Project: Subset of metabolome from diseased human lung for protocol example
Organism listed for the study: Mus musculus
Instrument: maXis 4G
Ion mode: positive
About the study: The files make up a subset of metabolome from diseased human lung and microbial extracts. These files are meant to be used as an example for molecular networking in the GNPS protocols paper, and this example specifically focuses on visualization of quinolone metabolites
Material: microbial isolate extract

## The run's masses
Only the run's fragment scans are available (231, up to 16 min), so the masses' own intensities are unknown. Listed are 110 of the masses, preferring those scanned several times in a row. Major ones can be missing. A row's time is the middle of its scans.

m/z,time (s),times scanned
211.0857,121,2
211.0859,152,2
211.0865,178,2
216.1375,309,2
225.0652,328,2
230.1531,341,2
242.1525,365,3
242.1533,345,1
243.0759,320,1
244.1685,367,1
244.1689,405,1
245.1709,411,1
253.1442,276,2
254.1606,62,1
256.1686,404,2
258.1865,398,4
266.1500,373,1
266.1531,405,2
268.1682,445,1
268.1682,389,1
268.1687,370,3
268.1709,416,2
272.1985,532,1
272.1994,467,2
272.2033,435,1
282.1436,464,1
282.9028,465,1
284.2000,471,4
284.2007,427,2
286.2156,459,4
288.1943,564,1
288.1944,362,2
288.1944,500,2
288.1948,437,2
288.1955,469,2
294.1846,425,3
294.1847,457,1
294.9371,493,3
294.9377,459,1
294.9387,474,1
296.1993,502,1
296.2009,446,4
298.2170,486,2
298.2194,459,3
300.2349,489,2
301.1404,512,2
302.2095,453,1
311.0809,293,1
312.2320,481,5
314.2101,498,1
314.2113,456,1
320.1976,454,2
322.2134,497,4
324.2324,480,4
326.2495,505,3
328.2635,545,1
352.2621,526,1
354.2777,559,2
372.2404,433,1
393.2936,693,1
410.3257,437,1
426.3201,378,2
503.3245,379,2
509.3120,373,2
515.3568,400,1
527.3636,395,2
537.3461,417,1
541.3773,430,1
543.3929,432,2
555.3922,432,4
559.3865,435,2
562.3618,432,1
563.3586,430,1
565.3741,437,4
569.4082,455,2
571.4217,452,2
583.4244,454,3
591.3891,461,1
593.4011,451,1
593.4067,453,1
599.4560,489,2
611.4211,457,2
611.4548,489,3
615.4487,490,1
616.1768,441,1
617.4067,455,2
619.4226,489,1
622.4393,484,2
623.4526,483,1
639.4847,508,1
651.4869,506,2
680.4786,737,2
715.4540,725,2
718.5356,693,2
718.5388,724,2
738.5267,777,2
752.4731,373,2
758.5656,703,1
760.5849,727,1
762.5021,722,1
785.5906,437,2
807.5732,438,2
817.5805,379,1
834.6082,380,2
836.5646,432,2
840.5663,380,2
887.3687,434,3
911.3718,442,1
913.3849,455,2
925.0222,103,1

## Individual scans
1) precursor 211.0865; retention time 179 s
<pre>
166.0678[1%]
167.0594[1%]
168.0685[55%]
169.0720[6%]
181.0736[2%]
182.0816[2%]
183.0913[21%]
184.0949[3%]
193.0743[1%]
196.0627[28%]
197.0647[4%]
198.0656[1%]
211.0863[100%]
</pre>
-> C13H10N2O, seen as [M+H]+. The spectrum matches Pyocyanin, Cn1c2cccc(=O)c-2nc2ccccc21 (MSI level 2). Compound class: Diazanaphthalenes.
Fragment ions:
  167.0594: C11H7N2+ (C2H4O lost)
  168.0685: C11H8N2+•
  183.0913: C12H11N2+ (CO lost)
  193.0743: C13H9N2+ (H2O lost)
  196.0627: C12H8N2O+•
  211.0863: C13H11N2O+ (precursor)

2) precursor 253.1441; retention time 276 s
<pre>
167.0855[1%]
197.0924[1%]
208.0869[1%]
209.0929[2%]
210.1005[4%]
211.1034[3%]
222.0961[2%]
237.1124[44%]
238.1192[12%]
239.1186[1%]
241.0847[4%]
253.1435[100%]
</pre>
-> Tentatively Neutral Red Base, Cc1cc2nc3ccc(N(C)C)cc3nc2cc1N (C15H16N4, [M+H]+). (p = 0.70).
Chance of each structure:
  0.70 Neutral Red Base, Cc1cc2nc3ccc(N(C)C)cc3nc2cc1N as [M+H]+
  0.08 2-N,2-N,10-trimethylphenazin-10-ium-2,8-diamine, CN(C)c1ccc2nc3ccc(N)cc3[n+](C)c2c1 as [M]+
  0.22 something else
Fragment ions:
  210.1005: C13H12N3+ (C2H5N lost)
  237.1124: C14H13N4+ (CH4 lost)
  238.1192: C14H14N4+•
  253.1435: C15H17N4+ (precursor)

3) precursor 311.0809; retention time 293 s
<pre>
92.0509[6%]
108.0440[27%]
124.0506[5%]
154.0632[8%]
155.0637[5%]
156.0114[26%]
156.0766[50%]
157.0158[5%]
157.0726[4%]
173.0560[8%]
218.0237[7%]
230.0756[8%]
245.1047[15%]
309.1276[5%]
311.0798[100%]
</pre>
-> [M+H]+ of Sulfadimethoxine (C12H14N4O4S); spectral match. COc1cc(NS(=O)(=O)c2ccc(N)cc2)nc(OC)n1 Alternative with the same formula: Sulfadoxine (COc1ncnc(NS(=O)(=O)c2ccc(N)cc2)c1OC). Belongs to Benzene and substituted derivatives.
Fragment ions:
  108.0440: C6H6NO+
  155.0637: C7H11N2S+
  156.0114: C6H6NO2S+
  156.0766: C6H10N3O2+
  173.0560: C6H9N2O4+
  218.0237: C6H8N3O4S+ (C6H7N lost)
  311.0798: C12H15N4O4S+ (precursor)

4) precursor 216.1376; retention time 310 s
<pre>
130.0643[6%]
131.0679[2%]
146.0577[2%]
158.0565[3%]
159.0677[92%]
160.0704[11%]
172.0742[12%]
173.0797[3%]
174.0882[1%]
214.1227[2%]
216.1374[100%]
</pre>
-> Tentatively Pseudane V, CCCCCc1cc(=O)c2ccccc2[nH]1 (C14H17NO, [M+H]+). (p = 0.55). Class: Quinolines and derivatives.
Chance of each structure for C14H17NO [M+H]+:
  0.55 Pseudane V, CCCCCc1cc(=O)c2ccccc2[nH]1
  0.10 2-isopentylquinoline-4-one, CC(C)CCc1cc(=O)c2ccccc2[nH]1
  0.35 something else
Fragment ions:
  130.0643: C9H8N+ (C5H10O lost)
  172.0742: C11H10NO+ (C3H8 lost)
  216.1374: C14H18NO+ (precursor)

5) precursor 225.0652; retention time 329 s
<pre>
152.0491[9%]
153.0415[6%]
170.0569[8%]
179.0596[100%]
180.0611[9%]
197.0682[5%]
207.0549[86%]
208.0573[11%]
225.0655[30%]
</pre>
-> Level 2: phenazine-1-carboxylic acid | C13H8N2O2 | [M+H]+ | O=C(O)c1cccc2nc3ccccc3nc12. Belongs to Diazanaphthalenes.
Fragment ions:
  152.0491: C11H6N+ (C2H3NO2 lost)
  179.0596: C12H7N2+ (CH2O2 lost)
  207.0549: C13H7N2O+ (H2O lost)
  225.0655: C13H9N2O2+ (precursor)

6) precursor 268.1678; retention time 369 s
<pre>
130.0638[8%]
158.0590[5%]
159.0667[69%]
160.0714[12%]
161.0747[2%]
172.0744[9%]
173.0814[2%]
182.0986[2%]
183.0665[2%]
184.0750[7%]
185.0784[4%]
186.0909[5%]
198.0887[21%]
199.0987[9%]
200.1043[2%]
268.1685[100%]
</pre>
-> C18H22NO+; most likely C18H21NO as [M+H]+. No structure assigned. (p = 0.94). Class: Quinolines and derivatives.
Fragment ions:
  130.0638: C9H8N+
  158.0590: C10H8NO+
  172.0744: C11H10NO+ (C7H12 lost)
  184.0750: C12H10NO+ (C6H12 lost)
  186.0909: C12H12NO+ (C6H10 lost)
  199.0987: C13H13NO+•
  268.1685: C18H22NO+ (precursor)

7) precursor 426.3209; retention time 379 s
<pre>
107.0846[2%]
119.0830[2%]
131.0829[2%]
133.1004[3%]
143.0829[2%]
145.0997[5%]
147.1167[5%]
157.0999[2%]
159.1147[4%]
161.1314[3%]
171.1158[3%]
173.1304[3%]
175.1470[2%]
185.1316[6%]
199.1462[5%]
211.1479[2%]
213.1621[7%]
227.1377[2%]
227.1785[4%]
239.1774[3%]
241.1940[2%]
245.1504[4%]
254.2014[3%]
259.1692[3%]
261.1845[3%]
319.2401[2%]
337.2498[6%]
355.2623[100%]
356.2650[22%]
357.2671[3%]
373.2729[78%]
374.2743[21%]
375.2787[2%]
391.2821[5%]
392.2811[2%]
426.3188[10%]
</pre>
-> Level 2: cholic acid | C24H40O5 | [M+NH4]+ | CC(CCC(=O)O)C1CCC2C3C(O)CC4CC(O)CCC4(C)C3CC(O)C12C. (Lipids and lipid-like molecules > Steroids and steroid derivatives).
Fragment ions:
  107.0846: C8H11+
  133.1004: C10H13+
  145.0997: C11H13+
  147.1167: C11H15+
  157.0999: C12H13+
  161.1314: C12H17+
  171.1158: C13H15+
  173.1304: C13H17+
  185.1316: C14H17+
  199.1462: C15H19+
  213.1621: C16H21+
  227.1785: C17H23+
  337.2498: C24H33O+
  355.2623: C24H35O2+
  373.2729: C24H37O3+ (2 H2O + NH3 lost)
  391.2821: C24H39O4+ (H2O + NH3 lost)
  426.3188: C24H44NO5+ (precursor)

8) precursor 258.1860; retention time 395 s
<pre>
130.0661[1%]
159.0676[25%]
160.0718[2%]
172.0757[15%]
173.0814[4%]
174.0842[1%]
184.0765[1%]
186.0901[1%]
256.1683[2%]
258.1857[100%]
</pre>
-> Tentatively 2-n-octyl-4-hydroxyquinoline, CCCCCCCCc1cc(=O)c2ccccc2[nH]1 (C17H23NO, [M+H]+). (p = 0.63). Class: Quinolines and derivatives.
Chance of each structure for C17H23NO [M+H]+:
  0.63 2-n-octyl-4-hydroxyquinoline, CCCCCCCCc1cc(=O)c2ccccc2[nH]1
  0.05 2-(6-methylheptyl)-1H-quinolin-4-one, CC(C)CCCCCc1cc(=O)c2ccccc2[nH]1
  0.04 2-(4-methylheptyl)-1H-quinolin-4-one, CCCC(C)CCCc1cc(=O)c2ccccc2[nH]1
  0.28 something else
Fragment ions:
  172.0757: C11H10NO+ (C6H14 lost)
  258.1857: C17H24NO+ (precursor)

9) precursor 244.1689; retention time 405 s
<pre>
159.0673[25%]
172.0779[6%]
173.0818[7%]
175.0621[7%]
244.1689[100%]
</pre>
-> Tentatively HHQ, CCCCCCCc1cc(=O)c2ccccc2[nH]1 (C16H21NO, [M+H]+). (p = 0.69). Class: Quinolines and derivatives.
Chance of each structure for C16H21NO [M+H]+:
  0.69 HHQ, CCCCCCCc1cc(=O)c2ccccc2[nH]1
  0.15 2-(5-methylhexyl)-1H-quinolin-4-one, CC(C)CCCCc1cc(=O)c2ccccc2[nH]1
  0.16 something else
Fragment ions:
  173.0818: C11H11NO+•
  244.1689: C16H22NO+ (precursor)

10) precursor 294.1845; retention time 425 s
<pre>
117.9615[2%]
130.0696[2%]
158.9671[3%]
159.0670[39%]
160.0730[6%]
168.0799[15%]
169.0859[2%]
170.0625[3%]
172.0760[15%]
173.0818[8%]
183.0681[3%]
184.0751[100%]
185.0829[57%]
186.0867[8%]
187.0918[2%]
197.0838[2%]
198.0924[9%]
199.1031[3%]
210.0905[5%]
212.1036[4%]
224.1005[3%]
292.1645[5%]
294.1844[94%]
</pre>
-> C20H24NO+ fits the precursor's mass; [M+H]+ of C20H23NO. Structure not assigned.
Fragment ions:
  168.0799: C12H10N+
  172.0760: C11H10NO+
  184.0751: C12H10NO+
  185.0829: C12H11NO+•
  210.0905: C14H12NO+ (C6H12 lost)
  294.1844: C20H24NO+ (precursor)

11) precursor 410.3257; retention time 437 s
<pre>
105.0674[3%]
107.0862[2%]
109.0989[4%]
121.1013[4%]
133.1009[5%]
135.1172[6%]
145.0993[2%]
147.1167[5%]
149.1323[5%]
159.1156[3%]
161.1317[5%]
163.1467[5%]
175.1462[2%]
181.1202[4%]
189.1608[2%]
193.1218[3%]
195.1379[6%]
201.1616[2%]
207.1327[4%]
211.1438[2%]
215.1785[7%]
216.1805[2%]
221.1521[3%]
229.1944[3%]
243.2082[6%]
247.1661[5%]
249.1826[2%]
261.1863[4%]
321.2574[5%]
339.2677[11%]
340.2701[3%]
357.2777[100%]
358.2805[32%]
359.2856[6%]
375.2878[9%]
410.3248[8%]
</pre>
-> Deoxycholic acid, C24H40O4, [M+NH4]+, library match (level 2). SMILES CC(CCC(=O)O)C1CCC2C3CCC4CC(O)CCC4(C)C3CC(O)C12C The spectrum does not separate it from ChenoDeoxyCholic acid (CC(CCC(=O)O)C1CCC2C3C(O)CC4CC(O)CCC4(C)C3CCC12C). Belongs to Lipids and lipid-like molecules / Steroids and steroid derivatives.
Fragment ions:
  107.0862: C8H11+
  121.1013: C9H13+
  133.1009: C10H13+
  135.1172: C10H15+
  145.0993: C11H13+
  147.1167: C11H15+
  149.1323: C11H17+
  159.1156: C12H15+
  161.1317: C12H17+
  163.1467: C12H19+
  175.1462: C13H19+
  181.1202: C11H17O2+
  195.1379: C12H19O2+
  215.1785: C16H23+
  221.1521: C14H21O2+
  321.2574: C24H33+
  339.2677: C24H35O+
  357.2777: C24H37O2+ (2 H2O + NH3 lost)
  375.2878: C24H39O3+ (H2O + NH3 lost)
  410.3248: C24H44NO4+ (precursor)

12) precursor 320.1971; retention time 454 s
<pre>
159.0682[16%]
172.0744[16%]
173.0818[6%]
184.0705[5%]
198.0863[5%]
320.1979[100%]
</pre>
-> [M+Na]+ of C20H27NO; a weak lead is CCCCCCCCC=CCc1cc(=O)c2ccccc2[nH]1 or something close to it. (p = 0.63). Class: Quinolines and derivatives. Another ion of the same compound would help confirm this.
Fragment ions:
  172.0744: C11H10NO+
  173.0818: C11H11NO+•
  320.1979: C20H27NNaO+ (precursor)

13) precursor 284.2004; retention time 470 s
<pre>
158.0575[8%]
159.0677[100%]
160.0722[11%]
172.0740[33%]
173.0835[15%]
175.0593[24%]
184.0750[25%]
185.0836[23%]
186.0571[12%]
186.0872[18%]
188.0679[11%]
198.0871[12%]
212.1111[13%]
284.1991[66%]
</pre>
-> C19H26NO+; most likely C19H25NO as [M+H]+. No structure assigned. (p = 0.88). Class: Quinolines and derivatives.
Chance of each structure for C19H25NO [M+H]+:
  0.10 CCCCCCCC=CCc1cc(=O)c2ccccc2[nH]1 (in silico)
  0.90 something else
Fragment ions:
  172.0740: C11H10NO+
  173.0835: C11H11NO+•
  184.0750: C12H10NO+
  185.0836: C12H11NO+•
  284.1991: C19H26NO+ (precursor)

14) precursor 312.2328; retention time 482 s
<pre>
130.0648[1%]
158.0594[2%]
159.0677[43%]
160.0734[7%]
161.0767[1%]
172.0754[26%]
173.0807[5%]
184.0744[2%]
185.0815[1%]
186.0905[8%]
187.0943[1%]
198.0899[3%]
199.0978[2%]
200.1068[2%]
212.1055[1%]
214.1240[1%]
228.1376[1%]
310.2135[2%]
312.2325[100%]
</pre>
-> C21H30NO+; most likely C21H29NO as [M+H]+. No structure assigned. (p = 0.97). Class: Quinolines and derivatives.
Chance of each structure for C21H29NO [M+H]+:
  0.08 2-(3'-(2'-hexylcyclopropyl)propyl)-4-hydroxyquinoline, CCCCCCC1CC1CCCc1cc(=O)c2ccccc2[nH]1
  0.07 CCCCCCCCCC=CCc1cc(=O)c2ccccc2[nH]1 (in silico)
  0.85 something else
Fragment ions:
  158.0594: C10H8NO+
  172.0754: C11H10NO+
  186.0905: C12H12NO+
  198.0899: C13H12NO+
  200.1068: C13H14NO+
  312.2325: C21H30NO+ (precursor)

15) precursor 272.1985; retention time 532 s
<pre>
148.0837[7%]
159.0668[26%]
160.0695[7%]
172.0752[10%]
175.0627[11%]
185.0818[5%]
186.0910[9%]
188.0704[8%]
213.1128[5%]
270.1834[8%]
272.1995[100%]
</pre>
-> [M+H]+ of C18H25NO; probably 2-Nonylquinolin-4(1h)-One, CCCCCCCCCc1cc(=O)c2ccccc2[nH]1 or a near isomer.

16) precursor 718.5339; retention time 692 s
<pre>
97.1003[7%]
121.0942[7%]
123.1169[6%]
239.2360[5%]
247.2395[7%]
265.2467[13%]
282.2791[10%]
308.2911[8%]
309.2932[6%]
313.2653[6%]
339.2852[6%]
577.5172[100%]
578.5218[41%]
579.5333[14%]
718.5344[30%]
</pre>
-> Fragments are those of a phosphatidylethanolamine. Mass fits PE 34:1, C39H76NO8P, as [M+H]+.
Fragment ions:
  97.1003: C7H13+
  123.1169: C9H15+
  239.2360: C16H31O+
  247.2395: C18H31+
  282.2791: C18H36NO+
  308.2911: C20H38NO+
  577.5172: C37H69O4+
  579.5333: C37H71O4+
  718.5344: C39H77NO8P+ (precursor)

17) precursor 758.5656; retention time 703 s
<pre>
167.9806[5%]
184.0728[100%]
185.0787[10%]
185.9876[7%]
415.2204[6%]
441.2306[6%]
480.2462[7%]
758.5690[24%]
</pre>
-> Level 3: PC 34:2 | C42H80NO8P | [M+H]+.
Fragment ions:
  184.0728: C5H15NO4P+
  415.2204: C21H36O6P+
  758.5690: C42H81NO8P+ (precursor)

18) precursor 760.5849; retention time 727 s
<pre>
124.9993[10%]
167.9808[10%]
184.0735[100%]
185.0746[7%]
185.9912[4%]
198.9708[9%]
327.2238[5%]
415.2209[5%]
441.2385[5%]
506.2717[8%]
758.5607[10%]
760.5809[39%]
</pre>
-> PC 34:1, C42H82NO8P, [M+H]+; phosphatidylcholine by its class-specific fragments.
Fragment ions:
  124.9993: C2H6O4P+
  415.2209: C21H36O6P+
  760.5809: C42H83NO8P+ (precursor)

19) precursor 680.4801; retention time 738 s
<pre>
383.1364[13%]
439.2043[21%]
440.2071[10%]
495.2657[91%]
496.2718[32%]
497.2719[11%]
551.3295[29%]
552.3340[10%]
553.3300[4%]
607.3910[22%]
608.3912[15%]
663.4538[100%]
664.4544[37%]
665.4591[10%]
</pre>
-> [M+NH4]+ of C42H63O4P, probably Tris(2,4-di-tert-butylphenyl)phosphate, CC(C)(C)c1ccc(OP(=O)(Oc2ccc(C(C)(C)C)cc2C(C)(C)C)Oc2ccc(C(C)(C)C)cc2C(C)(C)C)c(C(C)(C)C)c1. (p = 0.79). Class: Organic phosphoric acids and derivatives.
Chance of each structure for C42H63O4P [M+NH4]+:
  0.79 Tris(2,4-di-tert-butylphenyl)phosphate, CC(C)(C)c1ccc(OP(=O)(Oc2ccc(C(C)(C)C)cc2C(C)(C)C)Oc2ccc(C(C)(C)C)cc2C(C)(C)C)c(C(C)(C)C)c1
  0.21 something else
Fragment ions:
  383.1364: C22H24O4P+
  439.2043: C26H32O4P+
  440.2071: C26H33O4P+•
  495.2657: C30H40O4P+
  551.3295: C34H48O4P+
  607.3910: C38H56O4P+ (C4H11N lost)
  663.4538: C42H64O4P+ (NH3 lost)

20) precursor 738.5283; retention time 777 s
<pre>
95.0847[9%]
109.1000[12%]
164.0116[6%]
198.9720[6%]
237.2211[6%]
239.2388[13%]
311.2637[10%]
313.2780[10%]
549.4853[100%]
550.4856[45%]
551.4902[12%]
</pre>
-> [M+NH4]+ of PG 32:1, C38H73O10P (rule-based lipid annotation). Sum composition; the individual chains are not resolved.
Fragment ions:
  95.0847: C7H11+
  109.1000: C8H13+
  237.2211: C16H29O+
  549.4853: C35H65O4+

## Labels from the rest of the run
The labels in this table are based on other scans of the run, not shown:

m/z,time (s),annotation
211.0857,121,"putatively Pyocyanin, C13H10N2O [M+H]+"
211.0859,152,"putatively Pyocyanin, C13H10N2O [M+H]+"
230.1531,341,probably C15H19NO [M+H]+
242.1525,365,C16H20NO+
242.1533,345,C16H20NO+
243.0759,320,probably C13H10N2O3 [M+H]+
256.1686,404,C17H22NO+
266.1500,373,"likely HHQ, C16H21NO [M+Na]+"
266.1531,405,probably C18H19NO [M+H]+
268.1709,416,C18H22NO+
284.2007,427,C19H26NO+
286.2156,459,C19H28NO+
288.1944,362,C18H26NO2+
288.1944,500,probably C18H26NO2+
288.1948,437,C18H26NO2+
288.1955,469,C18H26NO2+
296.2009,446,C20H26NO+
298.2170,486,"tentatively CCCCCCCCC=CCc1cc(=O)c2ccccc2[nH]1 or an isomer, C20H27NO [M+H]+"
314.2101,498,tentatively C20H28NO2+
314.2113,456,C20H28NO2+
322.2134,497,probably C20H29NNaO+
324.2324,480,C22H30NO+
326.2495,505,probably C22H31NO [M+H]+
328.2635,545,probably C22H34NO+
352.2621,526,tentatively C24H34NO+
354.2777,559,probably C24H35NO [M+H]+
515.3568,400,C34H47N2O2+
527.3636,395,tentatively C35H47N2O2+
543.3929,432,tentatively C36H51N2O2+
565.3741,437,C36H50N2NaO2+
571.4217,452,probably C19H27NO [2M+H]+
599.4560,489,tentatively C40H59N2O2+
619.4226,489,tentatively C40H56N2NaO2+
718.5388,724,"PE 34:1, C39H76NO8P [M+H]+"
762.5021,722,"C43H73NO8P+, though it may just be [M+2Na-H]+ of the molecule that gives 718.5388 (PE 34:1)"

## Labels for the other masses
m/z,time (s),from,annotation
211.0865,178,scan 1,"putatively Pyocyanin, C13H10N2O [M+H]+"
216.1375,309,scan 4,"tentatively Pseudane V, C14H17NO [M+H]+"
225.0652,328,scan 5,"putatively phenazine-1-carboxylic acid, C13H8N2O2 [M+H]+"
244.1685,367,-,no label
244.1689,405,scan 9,"tentatively HHQ, C16H21NO [M+H]+"
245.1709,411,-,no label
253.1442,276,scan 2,"tentatively Neutral Red Base, C15H16N4 [M+H]+, usually a lab contaminant"
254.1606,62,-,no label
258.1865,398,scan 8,"tentatively 2-n-octyl-4-hydroxyquinoline, C17H23NO [M+H]+"
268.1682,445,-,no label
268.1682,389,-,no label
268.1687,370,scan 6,probably C18H21NO [M+H]+
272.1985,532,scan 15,"likely 2-Nonylquinolin-4(1h)-One or an isomer, C18H25NO [M+H]+"
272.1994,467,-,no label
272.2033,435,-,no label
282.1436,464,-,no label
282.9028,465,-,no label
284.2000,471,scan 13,probably C19H25NO [M+H]+
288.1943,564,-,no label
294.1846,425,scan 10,probably C20H23NO [M+H]+
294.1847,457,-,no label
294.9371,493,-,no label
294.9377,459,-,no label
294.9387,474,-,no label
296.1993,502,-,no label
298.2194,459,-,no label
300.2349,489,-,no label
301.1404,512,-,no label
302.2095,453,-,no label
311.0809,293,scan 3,"putatively Sulfadimethoxine or an isomer, C12H14N4O4S [M+H]+, often an added standard"
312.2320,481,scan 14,probably C21H29NO [M+H]+
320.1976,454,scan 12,"tentatively CCCCCCCCC=CCc1cc(=O)c2ccccc2[nH]1 or an isomer, C20H27NO [M+Na]+"
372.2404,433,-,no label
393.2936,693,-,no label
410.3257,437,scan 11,"putatively Deoxycholic acid or an isomer, C24H40O4 [M+NH4]+"
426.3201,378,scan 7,"putatively cholic acid, C24H40O5 [M+NH4]+"
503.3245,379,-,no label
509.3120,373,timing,probably [2M+Na]+ of the molecule that gives 266.1500 (likely HHQ)
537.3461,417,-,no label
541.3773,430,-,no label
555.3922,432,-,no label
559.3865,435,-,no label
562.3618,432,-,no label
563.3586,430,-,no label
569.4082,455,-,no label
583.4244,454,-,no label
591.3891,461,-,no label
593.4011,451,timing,probably [2M+Na]+ of the molecule that gives 571.4217 (C19H27NO)
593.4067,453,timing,probably [2M+Na]+ of the molecule that gives 571.4217 (C19H27NO)
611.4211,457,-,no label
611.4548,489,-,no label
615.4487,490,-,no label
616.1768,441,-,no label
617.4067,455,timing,probably [2M+Na]+ of the molecule that gives 320.1976 (tentatively CCCCCCCCC=CCc1cc(=O)c2ccccc2[nH]1 or an isomer)
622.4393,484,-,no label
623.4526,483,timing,probably [2M+H]+ of the molecule that gives 312.2320 (C21H29NO)
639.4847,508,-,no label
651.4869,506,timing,probably [2M+H]+ of the molecule that gives 326.2495 (C22H31NO)
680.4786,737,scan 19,"likely Tris(2,4-di-tert-butylphenyl)phosphate, C42H63O4P [M+NH4]+, usually a lab contaminant"
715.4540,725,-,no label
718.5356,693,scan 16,"PE 34:1, C39H76NO8P [M+H]+"
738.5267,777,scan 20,"PG 32:1 or its isomer BMP, C38H73O10P [M+NH4]+"
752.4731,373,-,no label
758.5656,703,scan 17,"PC 34:2, C42H80NO8P [M+H]+"
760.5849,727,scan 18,"PC 34:1, C42H82NO8P [M+H]+"
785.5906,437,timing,probably [2M+H]+ of the molecule that gives 410.3257 (putatively Deoxycholic acid or an isomer)
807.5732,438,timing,probably [2M+Na]+ of the molecule that gives 410.3257 (putatively Deoxycholic acid or an isomer)
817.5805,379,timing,probably [2M+H]+ of the molecule that gives 426.3201 (putatively cholic acid)
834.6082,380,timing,probably [2M+NH4]+ of the molecule that gives 426.3201 (putatively cholic acid)
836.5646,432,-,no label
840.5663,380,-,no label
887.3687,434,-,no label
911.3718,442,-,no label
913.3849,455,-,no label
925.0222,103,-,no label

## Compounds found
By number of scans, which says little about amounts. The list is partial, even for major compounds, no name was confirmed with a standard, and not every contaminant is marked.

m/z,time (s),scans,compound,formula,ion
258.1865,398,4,tentatively 2-n-octyl-4-hydroxyquinoline,C17H23NO,[M+H]+
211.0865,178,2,putatively Pyocyanin,C13H10N2O,[M+H]+
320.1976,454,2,tentatively CCCCCCCCC=CCc1cc(=O)c2ccccc2[nH]1 or an isomer,C20H27NO,[M+Na]+
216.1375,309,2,tentatively Pseudane V,C14H17NO,[M+H]+
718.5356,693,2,PE 34:1,C39H76NO8P,[M+H]+
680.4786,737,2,"likely Tris(2,4-di-tert-butylphenyl)phosphate, usually a lab contaminant",C42H63O4P,[M+NH4]+
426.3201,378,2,putatively cholic acid,C24H40O5,[M+NH4]+
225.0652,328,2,putatively phenazine-1-carboxylic acid,C13H8N2O2,[M+H]+
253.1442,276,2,"tentatively Neutral Red Base, usually a lab contaminant",C15H16N4,[M+H]+
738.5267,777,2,PG 32:1 or its isomer BMP,C38H73O10P,[M+NH4]+
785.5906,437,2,putatively Deoxycholic acid or an isomer,C24H40O4,probably [2M+H]+
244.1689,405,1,tentatively HHQ,C16H21NO,[M+H]+
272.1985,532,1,likely 2-Nonylquinolin-4(1h)-One or an isomer,C18H25NO,[M+H]+
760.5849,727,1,PC 34:1,C42H82NO8P,[M+H]+
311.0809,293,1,"putatively Sulfadimethoxine or an isomer, often an added standard",C12H14N4O4S,[M+H]+
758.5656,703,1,PC 34:2,C42H80NO8P,[M+H]+